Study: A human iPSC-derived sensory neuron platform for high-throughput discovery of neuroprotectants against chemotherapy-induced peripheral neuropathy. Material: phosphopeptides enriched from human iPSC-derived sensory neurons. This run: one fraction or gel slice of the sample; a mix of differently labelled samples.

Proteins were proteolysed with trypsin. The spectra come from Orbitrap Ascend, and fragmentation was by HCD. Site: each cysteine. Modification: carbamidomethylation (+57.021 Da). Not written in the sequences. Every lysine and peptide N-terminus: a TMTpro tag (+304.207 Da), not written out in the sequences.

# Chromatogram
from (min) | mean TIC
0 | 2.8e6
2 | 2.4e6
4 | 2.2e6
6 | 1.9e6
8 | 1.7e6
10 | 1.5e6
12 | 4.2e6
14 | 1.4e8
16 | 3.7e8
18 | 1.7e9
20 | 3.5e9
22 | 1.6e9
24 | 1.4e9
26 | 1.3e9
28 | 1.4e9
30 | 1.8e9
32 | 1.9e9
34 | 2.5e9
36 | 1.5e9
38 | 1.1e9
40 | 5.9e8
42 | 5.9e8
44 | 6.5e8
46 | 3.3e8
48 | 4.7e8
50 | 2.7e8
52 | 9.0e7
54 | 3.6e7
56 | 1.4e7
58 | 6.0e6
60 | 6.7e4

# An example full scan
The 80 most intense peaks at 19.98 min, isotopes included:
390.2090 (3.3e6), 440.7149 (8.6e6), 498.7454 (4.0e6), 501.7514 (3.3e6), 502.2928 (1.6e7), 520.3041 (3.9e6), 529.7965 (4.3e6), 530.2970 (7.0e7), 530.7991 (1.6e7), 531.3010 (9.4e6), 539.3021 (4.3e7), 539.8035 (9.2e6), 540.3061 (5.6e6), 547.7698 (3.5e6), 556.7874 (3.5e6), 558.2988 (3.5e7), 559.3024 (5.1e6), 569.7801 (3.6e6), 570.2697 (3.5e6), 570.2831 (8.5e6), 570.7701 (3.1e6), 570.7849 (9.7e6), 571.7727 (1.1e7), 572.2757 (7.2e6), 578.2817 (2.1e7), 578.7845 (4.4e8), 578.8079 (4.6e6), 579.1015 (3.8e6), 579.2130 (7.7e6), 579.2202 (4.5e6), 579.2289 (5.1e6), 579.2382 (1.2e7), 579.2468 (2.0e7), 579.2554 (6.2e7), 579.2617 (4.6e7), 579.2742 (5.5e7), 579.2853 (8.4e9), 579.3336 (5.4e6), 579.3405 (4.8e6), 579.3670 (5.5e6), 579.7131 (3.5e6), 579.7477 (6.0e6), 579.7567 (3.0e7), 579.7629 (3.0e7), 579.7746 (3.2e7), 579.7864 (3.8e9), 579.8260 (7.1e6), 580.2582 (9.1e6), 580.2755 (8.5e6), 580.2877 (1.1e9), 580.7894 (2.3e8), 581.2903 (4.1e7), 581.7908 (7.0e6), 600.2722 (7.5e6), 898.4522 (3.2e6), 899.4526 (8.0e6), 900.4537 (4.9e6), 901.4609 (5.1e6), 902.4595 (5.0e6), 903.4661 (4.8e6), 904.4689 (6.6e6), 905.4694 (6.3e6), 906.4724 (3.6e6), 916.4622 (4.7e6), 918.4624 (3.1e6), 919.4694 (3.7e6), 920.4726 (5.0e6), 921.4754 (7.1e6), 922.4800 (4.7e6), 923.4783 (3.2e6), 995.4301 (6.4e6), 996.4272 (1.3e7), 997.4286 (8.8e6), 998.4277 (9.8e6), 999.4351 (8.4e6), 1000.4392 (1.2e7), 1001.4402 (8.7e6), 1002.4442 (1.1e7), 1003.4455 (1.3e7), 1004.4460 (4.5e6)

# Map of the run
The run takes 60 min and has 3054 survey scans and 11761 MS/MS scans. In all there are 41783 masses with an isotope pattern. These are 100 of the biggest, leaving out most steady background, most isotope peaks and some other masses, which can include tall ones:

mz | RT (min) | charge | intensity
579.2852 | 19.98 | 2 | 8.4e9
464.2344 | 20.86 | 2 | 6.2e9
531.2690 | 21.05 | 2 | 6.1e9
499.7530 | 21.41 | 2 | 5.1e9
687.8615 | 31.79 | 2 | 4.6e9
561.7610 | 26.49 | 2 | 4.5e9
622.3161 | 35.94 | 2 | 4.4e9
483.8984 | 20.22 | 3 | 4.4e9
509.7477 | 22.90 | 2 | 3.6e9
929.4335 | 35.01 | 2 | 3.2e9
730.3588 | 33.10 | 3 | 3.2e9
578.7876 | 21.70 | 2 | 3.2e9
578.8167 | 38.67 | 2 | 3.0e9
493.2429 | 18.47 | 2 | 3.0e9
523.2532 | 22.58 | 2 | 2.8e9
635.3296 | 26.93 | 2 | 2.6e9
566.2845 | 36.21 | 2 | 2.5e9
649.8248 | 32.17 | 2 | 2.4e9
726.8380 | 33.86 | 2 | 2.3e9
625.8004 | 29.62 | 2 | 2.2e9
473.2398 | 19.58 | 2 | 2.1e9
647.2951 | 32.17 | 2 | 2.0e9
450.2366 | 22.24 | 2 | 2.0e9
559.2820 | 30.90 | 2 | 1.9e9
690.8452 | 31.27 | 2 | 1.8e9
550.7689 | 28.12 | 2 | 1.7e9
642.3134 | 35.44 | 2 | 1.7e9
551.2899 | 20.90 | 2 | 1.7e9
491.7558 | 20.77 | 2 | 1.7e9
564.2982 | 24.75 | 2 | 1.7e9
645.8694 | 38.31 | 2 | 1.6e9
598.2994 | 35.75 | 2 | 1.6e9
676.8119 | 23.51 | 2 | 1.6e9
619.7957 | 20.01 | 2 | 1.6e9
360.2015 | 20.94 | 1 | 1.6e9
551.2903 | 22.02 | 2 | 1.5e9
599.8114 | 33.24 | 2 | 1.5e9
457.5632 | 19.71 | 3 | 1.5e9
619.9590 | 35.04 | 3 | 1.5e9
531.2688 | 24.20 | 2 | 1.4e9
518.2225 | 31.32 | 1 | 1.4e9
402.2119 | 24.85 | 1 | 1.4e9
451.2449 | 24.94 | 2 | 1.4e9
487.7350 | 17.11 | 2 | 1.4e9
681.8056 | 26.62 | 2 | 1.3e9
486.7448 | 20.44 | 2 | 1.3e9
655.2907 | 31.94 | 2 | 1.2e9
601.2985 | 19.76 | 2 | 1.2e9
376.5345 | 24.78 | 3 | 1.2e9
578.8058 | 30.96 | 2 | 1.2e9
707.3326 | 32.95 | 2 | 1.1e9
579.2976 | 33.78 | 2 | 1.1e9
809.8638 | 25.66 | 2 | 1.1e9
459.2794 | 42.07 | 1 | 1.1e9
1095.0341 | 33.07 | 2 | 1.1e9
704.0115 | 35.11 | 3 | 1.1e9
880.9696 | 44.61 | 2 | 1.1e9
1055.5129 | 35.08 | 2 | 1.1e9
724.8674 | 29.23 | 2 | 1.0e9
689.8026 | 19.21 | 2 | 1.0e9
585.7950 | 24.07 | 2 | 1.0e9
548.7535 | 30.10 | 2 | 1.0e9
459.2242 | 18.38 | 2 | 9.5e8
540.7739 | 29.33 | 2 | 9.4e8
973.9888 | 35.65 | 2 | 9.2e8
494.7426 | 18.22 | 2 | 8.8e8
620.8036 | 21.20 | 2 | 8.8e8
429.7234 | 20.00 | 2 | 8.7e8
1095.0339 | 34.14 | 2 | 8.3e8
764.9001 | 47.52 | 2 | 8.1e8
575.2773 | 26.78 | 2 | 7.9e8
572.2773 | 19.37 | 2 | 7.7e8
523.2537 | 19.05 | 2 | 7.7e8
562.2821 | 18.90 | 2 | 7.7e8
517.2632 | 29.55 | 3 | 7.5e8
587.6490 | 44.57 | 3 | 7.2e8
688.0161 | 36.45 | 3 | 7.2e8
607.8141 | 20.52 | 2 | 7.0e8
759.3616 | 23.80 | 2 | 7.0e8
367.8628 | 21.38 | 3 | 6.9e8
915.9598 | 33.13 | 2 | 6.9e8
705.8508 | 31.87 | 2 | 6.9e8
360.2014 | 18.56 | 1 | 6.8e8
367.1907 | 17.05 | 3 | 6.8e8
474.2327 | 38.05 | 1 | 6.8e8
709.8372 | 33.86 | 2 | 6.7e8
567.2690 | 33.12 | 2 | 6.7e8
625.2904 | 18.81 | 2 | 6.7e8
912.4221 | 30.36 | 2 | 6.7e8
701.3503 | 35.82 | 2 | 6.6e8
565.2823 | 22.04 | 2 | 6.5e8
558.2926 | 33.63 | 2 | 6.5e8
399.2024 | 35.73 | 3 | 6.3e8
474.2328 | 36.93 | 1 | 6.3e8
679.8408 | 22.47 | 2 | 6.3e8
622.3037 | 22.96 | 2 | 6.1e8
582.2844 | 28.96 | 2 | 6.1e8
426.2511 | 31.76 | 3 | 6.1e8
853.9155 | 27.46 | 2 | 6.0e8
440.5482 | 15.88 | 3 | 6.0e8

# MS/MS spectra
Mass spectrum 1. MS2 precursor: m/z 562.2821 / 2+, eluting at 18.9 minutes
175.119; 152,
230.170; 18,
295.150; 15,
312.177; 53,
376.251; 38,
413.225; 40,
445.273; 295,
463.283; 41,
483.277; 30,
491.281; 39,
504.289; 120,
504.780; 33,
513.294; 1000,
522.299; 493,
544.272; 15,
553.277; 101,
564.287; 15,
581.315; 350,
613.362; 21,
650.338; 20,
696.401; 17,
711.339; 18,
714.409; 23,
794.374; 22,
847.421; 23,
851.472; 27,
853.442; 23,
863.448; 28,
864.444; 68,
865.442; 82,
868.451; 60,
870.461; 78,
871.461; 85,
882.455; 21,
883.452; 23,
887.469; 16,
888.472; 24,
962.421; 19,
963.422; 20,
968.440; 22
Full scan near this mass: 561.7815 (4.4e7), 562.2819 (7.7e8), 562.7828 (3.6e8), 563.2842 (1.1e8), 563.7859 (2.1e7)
Call: AS(+79.97)PATHR
Match confidence: near certain, 99%
Annotation: [(175.119, "y1"), (295.150, "y2-NH3"), (312.177, "y2"), (376.251, "b1"), (413.225, "y3"), (445.273, "b2-H3PO4"), (513.294, "precursor-H3PO4++"), (553.277, "precursor-H2O++"), (564.287, "y5-NH3"), (581.315, "y5"), (613.362, "b4-H3PO4"), (650.338, "y6-H3PO4"), (711.339, "b4"), (714.409, "b5-H3PO4"), (794.374, "b5-H2O"), (851.472, "b6-H3PO4")]

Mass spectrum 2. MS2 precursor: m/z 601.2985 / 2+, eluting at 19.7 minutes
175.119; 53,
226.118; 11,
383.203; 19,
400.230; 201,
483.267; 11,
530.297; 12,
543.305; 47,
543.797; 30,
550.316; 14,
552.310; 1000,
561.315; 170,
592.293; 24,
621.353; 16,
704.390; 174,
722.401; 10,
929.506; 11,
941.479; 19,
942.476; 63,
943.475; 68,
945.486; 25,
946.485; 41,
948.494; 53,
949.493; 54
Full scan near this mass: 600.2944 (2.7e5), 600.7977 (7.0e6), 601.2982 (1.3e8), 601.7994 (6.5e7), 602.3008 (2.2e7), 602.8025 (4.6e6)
Call: SGTAT(+79.97)PQR
Match confidence: near certain, 99%
Annotation: [(175.119, "y1"), (226.118, "internal PQ"), (383.203, "y3-NH3"), (400.230, "y3"), (483.267, "y4-H3PO4"), (550.316, "b3"), (552.310, "precursor-H3PO4++"), (592.293, "precursor-H2O++"), (621.353, "b4"), (704.390, "b5-H3PO4"), (929.506, "b7-H3PO4")]

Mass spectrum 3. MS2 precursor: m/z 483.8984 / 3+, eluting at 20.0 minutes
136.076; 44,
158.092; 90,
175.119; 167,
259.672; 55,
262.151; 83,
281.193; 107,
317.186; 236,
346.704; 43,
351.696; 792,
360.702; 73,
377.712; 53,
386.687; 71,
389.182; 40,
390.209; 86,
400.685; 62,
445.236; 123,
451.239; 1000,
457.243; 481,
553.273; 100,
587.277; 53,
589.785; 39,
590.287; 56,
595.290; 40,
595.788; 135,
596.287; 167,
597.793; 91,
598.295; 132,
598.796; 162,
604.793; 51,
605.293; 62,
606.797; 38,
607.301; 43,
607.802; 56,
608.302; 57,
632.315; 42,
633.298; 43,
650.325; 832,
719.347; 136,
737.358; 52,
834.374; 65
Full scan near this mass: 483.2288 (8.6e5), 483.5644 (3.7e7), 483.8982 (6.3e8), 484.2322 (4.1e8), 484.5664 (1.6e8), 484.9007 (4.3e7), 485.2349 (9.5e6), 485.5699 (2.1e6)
Call: GRDS(+79.97)PYQSR
Match confidence: near certain, 99%
Annotation: [(136.076, "imm Y"), (158.092, "y1-NH3"), (175.119, "y1"), (259.672, "b2++"), (262.151, "y2"), (317.186, "b3++"), (351.696, "b4-H3PO4++"), (389.182, "internal PYQ"), (390.209, "y3"), (400.685, "b4++"), (451.239, "precursor-H3PO4+++"), (553.273, "y4"), (632.315, "y5-H2O"), (633.298, "y5-NH3"), (650.325, "y5"), (719.347, "y6-H3PO4"), (834.374, "y7-H3PO4")]

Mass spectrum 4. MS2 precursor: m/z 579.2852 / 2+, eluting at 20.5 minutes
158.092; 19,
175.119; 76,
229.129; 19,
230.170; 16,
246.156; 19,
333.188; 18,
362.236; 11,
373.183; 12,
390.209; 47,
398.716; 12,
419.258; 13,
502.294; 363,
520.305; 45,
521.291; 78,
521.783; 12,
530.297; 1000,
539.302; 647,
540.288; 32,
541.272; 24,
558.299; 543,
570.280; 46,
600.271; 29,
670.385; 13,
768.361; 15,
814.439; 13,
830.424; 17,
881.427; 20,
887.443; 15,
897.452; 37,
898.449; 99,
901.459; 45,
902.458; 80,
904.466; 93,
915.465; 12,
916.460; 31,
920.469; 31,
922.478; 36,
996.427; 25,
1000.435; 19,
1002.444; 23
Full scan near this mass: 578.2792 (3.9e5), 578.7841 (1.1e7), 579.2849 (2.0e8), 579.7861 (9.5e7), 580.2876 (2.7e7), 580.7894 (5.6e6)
Call: GGT(+79.97)PAGSAR
Match confidence: near certain, 99%
Annotation: [(158.092, "y1-NH3"), (175.119, "y1"), (229.129, "y2-NH3"), (246.156, "y2"), (333.188, "y3"), (362.236, "b1"), (373.183, "y4-NH3"), (390.209, "y4"), (419.258, "b2"), (502.294, "b3-H3PO4"), (530.297, "precursor-H3PO4++"), (540.288, "y6-H2O"), (541.272, "y6-NH3"), (558.299, "y6"), (570.280, "precursor-H2O++"), (600.271, "b3"), (670.385, "b5-H3PO4"), (768.361, "b5"), (814.439, "b7-H3PO4")]

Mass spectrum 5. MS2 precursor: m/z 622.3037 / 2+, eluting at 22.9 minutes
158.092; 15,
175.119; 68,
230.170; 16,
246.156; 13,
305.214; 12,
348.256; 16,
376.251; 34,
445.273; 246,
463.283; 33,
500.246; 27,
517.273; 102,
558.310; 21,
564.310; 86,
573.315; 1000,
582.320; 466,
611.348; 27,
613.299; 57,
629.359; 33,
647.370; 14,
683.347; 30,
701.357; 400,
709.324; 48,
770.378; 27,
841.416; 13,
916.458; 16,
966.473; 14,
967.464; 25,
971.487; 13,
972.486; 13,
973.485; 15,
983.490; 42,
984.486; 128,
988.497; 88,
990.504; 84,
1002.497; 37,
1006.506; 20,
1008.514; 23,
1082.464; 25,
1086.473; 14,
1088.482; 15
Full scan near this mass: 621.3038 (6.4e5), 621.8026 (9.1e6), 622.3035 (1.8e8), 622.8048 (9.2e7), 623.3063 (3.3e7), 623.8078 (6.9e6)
Call: AS(+79.97)PSPSSAR
Match confidence: near certain, 98%
Annotation: [(158.092, "y1-NH3"), (175.119, "y1"), (246.156, "y2"), (305.214, "whole tag"), (348.256, "a1"), (376.251, "b1"), (445.273, "b2-H3PO4"), (500.246, "y5-NH3"), (517.273, "y5"), (573.315, "precursor-H3PO4++"), (613.299, "precursor-H2O++"), (629.359, "b4-H3PO4"), (683.347, "y7-H2O"), (701.357, "y7"), (709.324, "b4-H2O"), (770.378, "y8-H3PO4")]

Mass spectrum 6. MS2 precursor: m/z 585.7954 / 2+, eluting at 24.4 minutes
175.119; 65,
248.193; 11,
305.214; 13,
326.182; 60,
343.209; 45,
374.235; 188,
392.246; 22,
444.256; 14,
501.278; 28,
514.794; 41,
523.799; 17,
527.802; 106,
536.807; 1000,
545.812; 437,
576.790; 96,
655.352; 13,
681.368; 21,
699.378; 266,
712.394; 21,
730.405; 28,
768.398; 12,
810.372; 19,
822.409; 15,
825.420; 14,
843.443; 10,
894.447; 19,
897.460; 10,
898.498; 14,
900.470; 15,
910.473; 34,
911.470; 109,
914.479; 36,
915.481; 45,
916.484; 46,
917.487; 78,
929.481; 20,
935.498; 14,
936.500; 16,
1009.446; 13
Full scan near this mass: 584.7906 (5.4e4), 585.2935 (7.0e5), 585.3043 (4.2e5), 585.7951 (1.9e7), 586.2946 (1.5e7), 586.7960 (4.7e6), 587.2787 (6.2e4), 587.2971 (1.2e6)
Call: S(+79.97)PTGTPAR
Match confidence: near certain, 98%
Annotation: [(175.119, "y1"), (305.214, "whole tag"), (326.182, "y3-NH3"), (343.209, "y3"), (444.256, "y4"), (501.278, "y5"), (536.807, "precursor-H3PO4++"), (576.790, "precursor-H2O++"), (681.368, "y7-H2O"), (699.378, "y7"), (730.405, "b5-H3PO4"), (810.372, "b5-H2O"), (898.498, "b7-H3PO4")]

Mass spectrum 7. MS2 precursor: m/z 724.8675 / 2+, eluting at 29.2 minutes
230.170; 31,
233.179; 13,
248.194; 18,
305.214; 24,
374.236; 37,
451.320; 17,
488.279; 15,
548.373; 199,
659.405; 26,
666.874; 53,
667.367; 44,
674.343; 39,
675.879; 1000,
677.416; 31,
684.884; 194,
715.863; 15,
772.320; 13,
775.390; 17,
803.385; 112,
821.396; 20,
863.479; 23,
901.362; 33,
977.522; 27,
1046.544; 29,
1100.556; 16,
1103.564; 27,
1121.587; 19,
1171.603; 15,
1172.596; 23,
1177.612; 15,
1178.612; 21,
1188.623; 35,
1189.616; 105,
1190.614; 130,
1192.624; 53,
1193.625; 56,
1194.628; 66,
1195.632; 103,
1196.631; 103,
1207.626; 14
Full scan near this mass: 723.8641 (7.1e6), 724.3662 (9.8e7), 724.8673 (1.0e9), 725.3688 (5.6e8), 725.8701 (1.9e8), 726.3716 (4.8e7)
Call: S(+79.97)NGEEPK
Match confidence: near certain, 99%
Annotation: [(305.214, "whole tag"), (451.320, "y1"), (488.279, "b2-H3PO4"), (548.373, "y2"), (659.405, "y3-H2O"), (674.343, "b4-H3PO4"), (675.879, "precursor-H3PO4++"), (677.416, "y3"), (715.863, "precursor-H2O++"), (772.320, "b4"), (803.385, "b5-H3PO4"), (863.479, "y5"), (901.362, "b5"), (977.522, "y6")]

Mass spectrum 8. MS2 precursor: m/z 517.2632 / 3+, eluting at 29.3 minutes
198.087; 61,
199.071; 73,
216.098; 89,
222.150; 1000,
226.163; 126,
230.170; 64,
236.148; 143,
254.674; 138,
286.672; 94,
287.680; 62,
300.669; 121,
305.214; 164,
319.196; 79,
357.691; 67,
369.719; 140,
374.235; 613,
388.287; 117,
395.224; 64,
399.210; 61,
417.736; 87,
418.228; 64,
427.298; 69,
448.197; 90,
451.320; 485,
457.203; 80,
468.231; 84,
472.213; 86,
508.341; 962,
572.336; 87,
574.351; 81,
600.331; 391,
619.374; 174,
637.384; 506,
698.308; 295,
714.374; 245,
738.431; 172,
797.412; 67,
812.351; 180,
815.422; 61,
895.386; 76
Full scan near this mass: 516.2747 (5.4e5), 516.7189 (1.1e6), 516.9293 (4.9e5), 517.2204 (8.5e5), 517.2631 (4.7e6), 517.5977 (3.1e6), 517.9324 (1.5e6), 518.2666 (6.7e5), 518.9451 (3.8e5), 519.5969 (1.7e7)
Call: S(+79.97)PENTEGK
Match confidence: near certain, 99%
Annotation: [(198.087, "internal NT-H2O"), (216.098, "internal NT"), (226.163, "y1++"), (254.674, "y2++"), (305.214, "whole tag"), (319.196, "y3++"), (369.719, "y4++"), (417.736, "y5-H2O++"), (418.228, "y5-NH3++"), (451.320, "y1"), (472.213, "b1"), (508.341, "y2"), (600.331, "b3-H3PO4"), (619.374, "y3-H2O"), (637.384, "y3"), (698.308, "b3"), (714.374, "b4-H3PO4"), (738.431, "y4"), (812.351, "b4"), (815.422, "b5-H3PO4"), (895.386, "b5-H2O")]

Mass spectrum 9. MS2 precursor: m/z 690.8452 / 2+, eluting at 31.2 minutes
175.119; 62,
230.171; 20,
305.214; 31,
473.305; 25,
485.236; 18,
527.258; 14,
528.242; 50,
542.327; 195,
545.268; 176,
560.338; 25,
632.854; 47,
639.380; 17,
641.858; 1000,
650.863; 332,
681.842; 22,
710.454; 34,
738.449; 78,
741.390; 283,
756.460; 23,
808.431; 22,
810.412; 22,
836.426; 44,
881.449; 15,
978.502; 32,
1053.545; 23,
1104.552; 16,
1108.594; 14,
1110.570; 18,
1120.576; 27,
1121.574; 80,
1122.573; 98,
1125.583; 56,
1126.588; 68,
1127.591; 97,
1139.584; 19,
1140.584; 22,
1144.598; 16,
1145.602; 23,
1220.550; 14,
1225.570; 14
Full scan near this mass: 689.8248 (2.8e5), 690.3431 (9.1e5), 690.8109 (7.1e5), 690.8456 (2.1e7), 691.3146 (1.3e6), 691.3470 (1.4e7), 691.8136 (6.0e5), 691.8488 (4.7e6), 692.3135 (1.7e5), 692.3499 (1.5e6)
Call: PAS(+79.97)PVPGSER
Match confidence: near certain, 99%
Annotation: [(175.119, "y1"), (305.214, "whole tag"), (473.305, "b2"), (527.258, "y5-H2O"), (528.242, "y5-NH3"), (542.327, "b3-H3PO4"), (545.268, "y5"), (639.380, "b4-H3PO4"), (641.858, "precursor-H3PO4++"), (681.842, "precursor-H2O++"), (738.449, "b5-H3PO4"), (741.390, "y7"), (808.431, "a5"), (810.412, "y8-H3PO4"), (836.426, "b5"), (881.449, "y9-H3PO4"), (1108.594, "b9-H3PO4")]

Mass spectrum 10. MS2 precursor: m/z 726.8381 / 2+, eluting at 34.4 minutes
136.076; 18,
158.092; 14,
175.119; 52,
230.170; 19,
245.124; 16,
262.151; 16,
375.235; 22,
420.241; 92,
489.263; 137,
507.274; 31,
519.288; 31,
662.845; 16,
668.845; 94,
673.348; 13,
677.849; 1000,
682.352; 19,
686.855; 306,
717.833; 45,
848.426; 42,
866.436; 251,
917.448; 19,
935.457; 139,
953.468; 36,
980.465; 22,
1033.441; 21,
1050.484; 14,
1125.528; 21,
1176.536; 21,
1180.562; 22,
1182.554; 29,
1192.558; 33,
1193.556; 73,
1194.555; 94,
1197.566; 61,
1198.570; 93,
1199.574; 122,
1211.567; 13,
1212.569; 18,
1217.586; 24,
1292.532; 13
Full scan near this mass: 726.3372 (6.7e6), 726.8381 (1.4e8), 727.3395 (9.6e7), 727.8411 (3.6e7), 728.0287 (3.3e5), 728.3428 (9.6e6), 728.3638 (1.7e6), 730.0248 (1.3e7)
Call: DS(+79.97)PSYGSLSR
Match confidence: very likely, 90%
Next best: DSPS(+79.97)YGSLSR (long shot, 5%)
The site of the modification is ambiguous.
Annotation under the best match: [(136.076, "imm Y"), (158.092, "y1-NH3"), (175.119, "y1"), (245.124, "y2-NH3"), (262.151, "y2"), (375.235, "y3"), (420.241, "b1"), (489.263, "b2-H3PO4"), (519.288, "y5"), (673.348, "b4-H3PO4"), (677.849, "precursor-H3PO4++"), (682.352, "y6"), (717.833, "precursor-H2O++"), (848.426, "y8-H2O"), (866.436, "y8"), (935.457, "y9-H3PO4"), (980.465, "b7-H3PO4"), (1033.441, "y9")]

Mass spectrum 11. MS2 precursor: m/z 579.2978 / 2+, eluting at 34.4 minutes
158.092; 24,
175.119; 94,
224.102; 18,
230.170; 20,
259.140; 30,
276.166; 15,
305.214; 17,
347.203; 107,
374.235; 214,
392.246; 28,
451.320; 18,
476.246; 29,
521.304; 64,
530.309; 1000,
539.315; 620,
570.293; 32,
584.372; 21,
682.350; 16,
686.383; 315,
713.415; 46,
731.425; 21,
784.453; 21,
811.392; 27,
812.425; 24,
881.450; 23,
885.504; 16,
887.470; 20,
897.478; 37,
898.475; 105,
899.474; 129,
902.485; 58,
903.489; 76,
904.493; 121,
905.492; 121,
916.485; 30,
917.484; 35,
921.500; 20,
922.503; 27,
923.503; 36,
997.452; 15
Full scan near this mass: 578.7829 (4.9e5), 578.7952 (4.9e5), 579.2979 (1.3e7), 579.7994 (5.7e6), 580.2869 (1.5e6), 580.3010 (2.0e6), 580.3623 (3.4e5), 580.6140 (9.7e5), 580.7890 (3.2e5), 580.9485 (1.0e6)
Call: S(+79.97)PLEATR
Match confidence: near certain, 99%
Annotation: [(158.092, "y1-NH3"), (175.119, "y1"), (259.140, "y2-NH3"), (276.166, "y2"), (305.214, "whole tag"), (347.203, "y3"), (476.246, "y4"), (530.309, "precursor-H3PO4++"), (570.293, "precursor-H2O++"), (584.372, "b3-H3PO4"), (682.350, "b3"), (686.383, "y6"), (713.415, "b4-H3PO4"), (784.453, "b5-H3PO4"), (811.392, "b4"), (885.504, "b6-H3PO4")]

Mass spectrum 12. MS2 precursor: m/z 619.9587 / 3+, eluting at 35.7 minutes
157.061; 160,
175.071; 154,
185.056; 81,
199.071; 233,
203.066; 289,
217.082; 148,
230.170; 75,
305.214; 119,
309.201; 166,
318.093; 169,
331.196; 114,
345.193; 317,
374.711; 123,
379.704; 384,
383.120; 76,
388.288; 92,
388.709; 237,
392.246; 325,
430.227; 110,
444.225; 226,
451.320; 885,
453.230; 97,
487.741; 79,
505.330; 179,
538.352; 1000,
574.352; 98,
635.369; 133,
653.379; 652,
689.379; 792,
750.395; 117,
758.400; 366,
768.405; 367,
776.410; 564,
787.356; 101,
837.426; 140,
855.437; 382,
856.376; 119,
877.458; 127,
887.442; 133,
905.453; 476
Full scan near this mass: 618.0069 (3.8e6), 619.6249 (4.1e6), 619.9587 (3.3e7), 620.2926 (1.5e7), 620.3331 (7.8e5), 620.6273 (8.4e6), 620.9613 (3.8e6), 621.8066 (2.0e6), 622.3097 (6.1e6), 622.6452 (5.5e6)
Call: SLS(+79.97)DSESDDSK
Match confidence: near certain, 99%
Annotation: [(175.071, "internal DS-CO"), (185.056, "internal DS-H2O"), (199.071, "internal SE-H2O"), (203.066, "internal DS"), (217.082, "internal SE"), (305.214, "whole tag"), (318.093, "internal SDD"), (392.246, "b1"), (451.320, "y1"), (505.330, "b2"), (538.352, "y2"), (574.352, "b3-H3PO4"), (635.369, "y3-H2O"), (653.379, "y3"), (689.379, "b4-H3PO4"), (750.395, "y4-H2O"), (768.405, "y4"), (776.410, "b5-H3PO4"), (787.356, "b4"), (837.426, "y5-H2O"), (855.437, "y5"), (856.376, "b5-H2O"), (905.453, "b6-H3PO4")]

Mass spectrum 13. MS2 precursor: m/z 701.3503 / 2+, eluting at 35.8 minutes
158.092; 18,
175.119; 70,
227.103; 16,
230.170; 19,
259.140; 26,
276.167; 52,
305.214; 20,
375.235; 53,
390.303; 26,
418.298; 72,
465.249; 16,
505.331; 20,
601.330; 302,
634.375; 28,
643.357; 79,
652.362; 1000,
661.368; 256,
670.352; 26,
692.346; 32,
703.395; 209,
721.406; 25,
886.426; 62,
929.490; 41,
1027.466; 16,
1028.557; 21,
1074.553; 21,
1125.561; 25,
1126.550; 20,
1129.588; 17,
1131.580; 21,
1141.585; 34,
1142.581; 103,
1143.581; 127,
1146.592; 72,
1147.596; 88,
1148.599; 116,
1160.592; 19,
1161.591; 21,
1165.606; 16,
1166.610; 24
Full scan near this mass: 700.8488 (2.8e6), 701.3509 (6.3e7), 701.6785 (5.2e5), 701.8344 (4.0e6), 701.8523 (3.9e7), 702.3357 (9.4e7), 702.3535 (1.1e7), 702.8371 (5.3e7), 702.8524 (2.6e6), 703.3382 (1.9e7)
Call: ISES(+79.97)PEVTR
Match confidence: near certain, 99%
Annotation: [(158.092, "y1-NH3"), (175.119, "y1"), (227.103, "internal PE"), (259.140, "y2-NH3"), (276.167, "y2"), (305.214, "whole tag"), (375.235, "y3"), (390.303, "a1"), (418.298, "b1"), (505.331, "b2"), (601.330, "y5"), (634.375, "b3"), (652.362, "precursor-H3PO4++"), (670.352, "y6-H3PO4"), (692.346, "precursor-H2O++"), (703.395, "b4-H3PO4"), (886.426, "y8-H3PO4"), (929.490, "b6-H3PO4"), (1027.466, "b6"), (1028.557, "b7-H3PO4")]

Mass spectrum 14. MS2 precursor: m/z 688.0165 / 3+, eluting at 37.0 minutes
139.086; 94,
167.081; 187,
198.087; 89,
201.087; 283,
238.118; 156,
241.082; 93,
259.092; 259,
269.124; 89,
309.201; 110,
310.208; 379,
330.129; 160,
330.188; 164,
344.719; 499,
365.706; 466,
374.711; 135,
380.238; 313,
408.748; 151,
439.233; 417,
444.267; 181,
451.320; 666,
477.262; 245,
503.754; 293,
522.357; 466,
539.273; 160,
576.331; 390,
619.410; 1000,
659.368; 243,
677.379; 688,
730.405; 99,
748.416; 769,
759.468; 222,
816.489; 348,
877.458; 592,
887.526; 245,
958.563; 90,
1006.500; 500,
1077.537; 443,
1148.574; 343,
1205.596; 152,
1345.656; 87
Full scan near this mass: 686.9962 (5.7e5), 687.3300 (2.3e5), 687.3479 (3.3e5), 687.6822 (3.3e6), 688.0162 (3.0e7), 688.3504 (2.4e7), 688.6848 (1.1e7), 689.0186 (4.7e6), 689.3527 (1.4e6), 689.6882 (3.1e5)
Call: GDVTAEEAAGAS(+79.97)PAK
Match confidence: near certain, 99%
Annotation: [(201.087, "internal AE"), (241.082, "internal EE-H2O"), (259.092, "internal EE"), (310.208, "y3++"), (330.129, "internal AEE"), (344.719, "y4-H3PO4++"), (380.238, "y5-H3PO4++"), (408.748, "y6-H3PO4++"), (444.267, "y7-H3PO4++"), (451.320, "y1"), (477.262, "b2"), (522.357, "y2"), (576.331, "b3"), (619.410, "y3"), (659.368, "b4-H2O"), (677.379, "b4"), (730.405, "b5-H2O"), (748.416, "b5"), (759.468, "y5-H3PO4"), (816.489, "y6-H3PO4"), (877.458, "b6"), (887.526, "y7-H3PO4"), (958.563, "y8-H3PO4"), (1006.500, "b7"), (1077.537, "b8"), (1148.574, "b9"), (1205.596, "b10"), (1345.656, "b12-H3PO4")]

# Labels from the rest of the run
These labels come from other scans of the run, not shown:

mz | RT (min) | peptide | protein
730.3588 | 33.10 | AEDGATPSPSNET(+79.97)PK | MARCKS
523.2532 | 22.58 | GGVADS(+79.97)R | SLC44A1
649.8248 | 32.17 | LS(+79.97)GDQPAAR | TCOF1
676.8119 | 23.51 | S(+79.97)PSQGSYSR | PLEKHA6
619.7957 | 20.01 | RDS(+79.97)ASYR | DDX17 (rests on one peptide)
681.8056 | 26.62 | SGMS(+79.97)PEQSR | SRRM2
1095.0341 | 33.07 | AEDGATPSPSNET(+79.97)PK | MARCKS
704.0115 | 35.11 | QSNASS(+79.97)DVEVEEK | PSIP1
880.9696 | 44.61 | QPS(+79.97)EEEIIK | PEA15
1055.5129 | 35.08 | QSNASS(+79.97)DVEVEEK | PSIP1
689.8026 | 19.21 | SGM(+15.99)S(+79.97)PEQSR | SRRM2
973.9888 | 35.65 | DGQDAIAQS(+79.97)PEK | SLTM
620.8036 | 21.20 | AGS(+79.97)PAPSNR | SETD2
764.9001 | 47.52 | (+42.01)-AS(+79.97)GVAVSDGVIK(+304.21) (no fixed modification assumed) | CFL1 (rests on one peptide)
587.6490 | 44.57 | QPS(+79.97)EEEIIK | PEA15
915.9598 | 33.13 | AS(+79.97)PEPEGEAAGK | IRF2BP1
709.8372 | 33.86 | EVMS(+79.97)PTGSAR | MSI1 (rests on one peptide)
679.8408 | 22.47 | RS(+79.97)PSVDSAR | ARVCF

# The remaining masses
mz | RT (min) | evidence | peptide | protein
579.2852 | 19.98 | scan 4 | GGT(+79.97)PAGSAR | DPYSL3
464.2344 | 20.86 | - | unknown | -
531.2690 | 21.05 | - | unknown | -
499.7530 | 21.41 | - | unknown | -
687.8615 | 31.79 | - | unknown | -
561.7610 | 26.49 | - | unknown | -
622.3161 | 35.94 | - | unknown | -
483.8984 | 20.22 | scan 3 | GRDS(+79.97)PYQSR | SRSF9
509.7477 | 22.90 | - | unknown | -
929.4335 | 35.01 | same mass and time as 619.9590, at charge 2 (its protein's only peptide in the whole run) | SLS(+79.97)DSESDDSK | CBX3 (rests on one peptide)
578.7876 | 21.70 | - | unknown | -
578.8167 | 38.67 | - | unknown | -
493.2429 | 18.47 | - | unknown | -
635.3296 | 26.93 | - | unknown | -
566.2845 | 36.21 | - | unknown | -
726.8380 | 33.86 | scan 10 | DS(+79.97)PSYGSLSR (site uncertain) | ARVCF
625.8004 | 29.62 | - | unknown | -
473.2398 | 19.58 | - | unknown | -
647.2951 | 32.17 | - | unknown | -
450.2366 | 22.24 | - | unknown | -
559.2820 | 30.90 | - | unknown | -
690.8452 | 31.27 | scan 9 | PAS(+79.97)PVPGSER | GAS2L1
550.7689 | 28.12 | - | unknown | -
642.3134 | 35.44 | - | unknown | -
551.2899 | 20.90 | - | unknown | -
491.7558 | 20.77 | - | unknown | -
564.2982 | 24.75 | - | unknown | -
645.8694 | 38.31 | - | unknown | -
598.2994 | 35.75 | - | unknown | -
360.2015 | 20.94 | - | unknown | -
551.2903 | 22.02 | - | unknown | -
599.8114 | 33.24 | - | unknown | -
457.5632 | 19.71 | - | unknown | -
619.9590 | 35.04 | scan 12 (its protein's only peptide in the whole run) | SLS(+79.97)DSESDDSK | CBX3 (rests on one peptide)
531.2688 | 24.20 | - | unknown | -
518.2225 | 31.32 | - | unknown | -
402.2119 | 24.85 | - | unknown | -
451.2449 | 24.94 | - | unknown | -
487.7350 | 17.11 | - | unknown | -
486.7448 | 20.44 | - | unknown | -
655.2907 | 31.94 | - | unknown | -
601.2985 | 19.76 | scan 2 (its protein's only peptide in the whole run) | SGTAT(+79.97)PQR | PRKAA1 (rests on one peptide)
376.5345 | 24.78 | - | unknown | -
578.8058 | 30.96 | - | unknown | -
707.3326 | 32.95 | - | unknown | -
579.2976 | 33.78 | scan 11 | S(+79.97)PLEATR | ZNF592
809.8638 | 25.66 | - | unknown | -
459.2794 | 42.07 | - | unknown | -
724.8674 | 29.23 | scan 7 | S(+79.97)NGEEPK | SLC1A3
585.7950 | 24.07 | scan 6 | S(+79.97)PTGTPAR | TRA2A
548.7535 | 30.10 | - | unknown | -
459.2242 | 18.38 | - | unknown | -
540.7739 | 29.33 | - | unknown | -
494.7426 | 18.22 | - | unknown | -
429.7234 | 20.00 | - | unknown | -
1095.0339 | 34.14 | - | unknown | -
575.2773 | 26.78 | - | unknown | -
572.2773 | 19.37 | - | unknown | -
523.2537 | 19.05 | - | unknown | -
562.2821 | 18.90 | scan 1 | AS(+79.97)PATHR | SRRM2
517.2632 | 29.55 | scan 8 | S(+79.97)PENTEGK | HMGN3
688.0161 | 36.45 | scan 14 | GDVTAEEAAGAS(+79.97)PAK | MARCKSL1
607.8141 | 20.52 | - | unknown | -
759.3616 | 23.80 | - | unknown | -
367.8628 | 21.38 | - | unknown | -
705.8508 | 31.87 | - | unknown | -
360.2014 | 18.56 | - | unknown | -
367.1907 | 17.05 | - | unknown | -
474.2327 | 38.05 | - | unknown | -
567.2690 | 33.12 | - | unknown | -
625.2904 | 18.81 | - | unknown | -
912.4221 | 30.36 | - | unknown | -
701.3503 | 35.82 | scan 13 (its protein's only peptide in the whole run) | ISES(+79.97)PEVTR | PLEKHA4 (rests on one peptide)
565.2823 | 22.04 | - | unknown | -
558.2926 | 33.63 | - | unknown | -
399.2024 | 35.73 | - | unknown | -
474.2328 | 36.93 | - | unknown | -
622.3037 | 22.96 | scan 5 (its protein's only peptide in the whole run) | AS(+79.97)PSPSSAR | CCDC177 (rests on one peptide)
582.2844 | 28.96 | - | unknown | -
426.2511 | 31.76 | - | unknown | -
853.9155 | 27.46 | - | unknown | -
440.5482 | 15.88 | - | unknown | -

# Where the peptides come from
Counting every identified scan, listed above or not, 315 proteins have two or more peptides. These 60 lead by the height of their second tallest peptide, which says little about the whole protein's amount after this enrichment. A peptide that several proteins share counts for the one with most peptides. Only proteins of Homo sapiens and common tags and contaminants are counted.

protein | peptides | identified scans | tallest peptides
Serine/arginine repetitive matrix protein 2 (SRRM2, Q9UQ35) | 53 | 107 | 1.3e9 7.7e8 2.5e8
Splicing regulator ARVCF (ARVCF, O00192) | 5 | 27 | 2.3e9 6.3e8 1.5e7
Serine/arginine repetitive matrix protein 1 (SRRM1, Q8IYB3) | 24 | 129 | 5.8e8 5.0e8 3.8e8
Microtubule-associated protein 1B (MAP1B, P46821) | 14 | 59 | 3.5e8 1.7e8 9.8e7
Apoptotic chromatin condensation inducer in the nucleus (ACIN1, Q9UKV3) | 7 | 26 | 3.1e8 1.6e8 2.2e7
High mobility group nucleosome-binding domain-containing protein 3 (HMGN3, Q15651) | 3 | 14 | 7.5e8 8.9e7 2.6e6
Striated muscle preferentially expressed protein kinase (SPEG, Q15772) | 9 | 17 | 2.8e8 8.7e7 6.4e7
Heat shock protein HSP 90-beta (HSP90AB1, P08238) (or a close relative) | 3 | 11 | 1.3e8 8.7e7 3.3e7
Sister chromatid cohesion protein PDS5 homolog B (PDS5B, Q9NTI5) | 3 | 7 | 2.0e8 8.5e7 0
Chromosome alignment-maintaining phosphoprotein 1 (CHAMP1, Q96JM3) | 4 | 6 | 2.1e8 7.5e7 1.2e6
Bcl-2-associated transcription factor 1 (BCLAF1, Q9NYF8) | 12 | 21 | 8.4e8 6.9e7 2.5e7
Tight junction protein 2 (TJP2, Q9UDY2) | 4 | 14 | 4.9e8 6.5e7 1.4e7
Translocation protein SEC62 (SEC62, Q99442) | 3 | 12 | 1.4e8 5.7e7 6.0e5
MARCKS-related protein (MARCKSL1, P49006) | 2 | 16 | 7.2e8 5.5e7
Peptidyl-prolyl cis-trans isomerase G (PPIG, Q13427) | 8 | 18 | 1.1e8 5.2e7 2.3e7
Coiled-coil domain-containing protein 9B (CCDC9B, Q6ZUT6) | 3 | 7 | 2.6e8 4.6e7 1.3e6
Kinesin-like protein KIF26B (KIF26B, Q2KJY2) | 3 | 3 | 1.5e8 4.5e7 0
Zinc finger protein 592 (ZNF592, Q92610) | 3 | 9 | 1.1e9 4.4e7 6.7e6
LIM and calponin homology domains-containing protein 1 (LIMCH1, Q9UPQ0) | 3 | 11 | 1.3e8 3.9e7 2.3e7
Transformer-2 protein homolog alpha (TRA2A, Q13595) | 5 | 12 | 1.0e9 3.8e7 4.3e6
Zinc finger CCCH domain-containing protein 4 (ZC3H4, Q9UPT8) | 2 | 4 | 7.9e7 3.6e7
Protein scribble homolog (SCRIB, Q14160) | 8 | 15 | 1.0e8 3.4e7 1.4e7
Potassium voltage-gated channel subfamily KQT member 2 (KCNQ2, O43526) | 2 | 3 | 5.0e7 3.3e7
Protein turtle homolog B (IGSF9B, Q9UPX0) | 2 | 7 | 2.9e8 3.2e7
Microtubule-associated protein 1A (MAP1A, P78559) | 5 | 38 | 5.2e8 3.1e7 8.8e6
CLIP-associating protein 1 (CLASP1, Q7Z460) | 3 | 4 | 7.7e7 3.0e7 6.9e6
Supervillin (SVIL, O95425) | 4 | 8 | 2.9e7 2.8e7 1.0e6
Signal-induced proliferation-associated 1-like protein 1 (SIPA1L1, O43166) | 4 | 14 | 1.8e8 2.7e7 0
Msx2-interacting protein (SPEN, Q96T58) | 5 | 8 | 3.0e8 2.7e7 1.3e7
Pericentrin (PCNT, O95613) | 4 | 5 | 3.8e7 2.7e7 5.3e6
Calnexin (CANX, P27824) | 3 | 18 | 1.9e9 2.6e7 5.8e6
Heterogeneous nuclear ribonucleoprotein M (HNRNPM, P52272) | 2 | 2 | 6.4e7 2.5e7
SRC kinase signaling inhibitor 1 (SRCIN1, Q9C0H9) | 6 | 21 | 9.6e7 2.4e7 9.0e6
Myristoylated alanine-rich C-kinase substrate (MARCKS, P29966) | 5 | 29 | 3.2e9 2.3e7 5.5e6
Isoform 2 of Mitochondrial fission factor (MFF, Q9GZY8-2) | 2 | 7 | 4.1e8 2.3e7
Isoform 2 of Ribonucleoprotein PTB-binding 1 (RAVER1, Q8IY67-2) | 2 | 7 | 7.6e7 2.3e7
Polyhomeotic-like protein 3 (PHC3, Q8NDX5) | 2 | 4 | 1.1e8 2.3e7
Tight junction protein 1 (TJP1, Q07157) | 3 | 5 | 2.3e7 2.1e7 1.7e6
Vimentin (VIM, P08670) | 7 | 10 | 1.8e8 1.9e7 1.4e6
Nuclear factor 1 B-type (NFIB, O00712) | 3 | 4 | 8.1e7 1.8e7 7.4e5
Pre-mRNA-splicing factor 38B (PRPF38B, Q5VTL8) | 3 | 6 | 1.6e8 1.7e7 0
Uncharacterized protein KIAA1671 (KIAA1671, Q9BY89) | 3 | 4 | 2.7e7 1.7e7 3.9e6
NMDA receptor synaptonuclear signaling and neuronal migration factor (NSMF, Q6X4W1) | 2 | 3 | 3.4e8 1.7e7
Glial fibrillary acidic protein (GFAP, P14136) | 7 | 13 | 1.2e8 1.6e7 5.4e6
Transmembrane protein 132A (TMEM132A, Q24JP5) | 2 | 12 | 1.6e8 1.6e7
Serine/threonine-protein kinase PRP4 homolog (PRP4K, Q13523) | 4 | 8 | 1.3e8 1.6e7 1.5e7
Tripartite motif-containing protein 3 (TRIM3, O75382) | 2 | 8 | 8.2e7 1.6e7
B-cell CLL/lymphoma 9-like protein (BCL9L, Q86UU0) | 2 | 5 | 4.5e7 1.6e7
182 kDa tankyrase-1-binding protein (TNKS1BP1, Q9C0C2) | 9 | 12 | 7.9e7 1.5e7 7.8e6
Catenin delta-2 (CTNND2, Q9UQB3) | 4 | 8 | 3.4e7 1.5e7 8.2e5
Rootletin (CROCC, Q5TZA2) | 2 | 3 | 1.3e8 1.4e7
TP53-binding protein 1 (TP53BP1, Q12888) | 3 | 8 | 1.6e7 1.3e7 2.4e5
Membrane-associated guanylate kinase, WW and PDZ domain-containing protein 1 (MAGI1, Q96QZ7) | 5 | 7 | 1.7e8 1.3e7 7.3e5
Heat shock protein HSP 90-alpha (HSP90AA1, P07900) | 2 | 3 | 8.5e7 1.3e7
Partitioning defective 3 homolog B (PARD3B, Q8TEW8) | 2 | 3 | 5.1e7 1.3e7
Protein capicua homolog (CIC, Q96RK0) | 6 | 9 | 5.0e7 1.2e7 1.9e6
Hepatoma-derived growth factor (HDGF, P51858) | 3 | 6 | 2.4e8 1.2e7 2.8e6
Transcriptional regulator ATRX (ATRX, P46100) | 2 | 2 | 1.9e7 1.2e7
TSC22 domain family protein 4 (TSC22D4, Q9Y3Q8) | 3 | 12 | 3.3e7 1.1e7 0
Pleckstrin homology domain-containing family G member 4B (PLEKHG4B, Q96PX9) | 2 | 2 | 1.5e7 1.1e7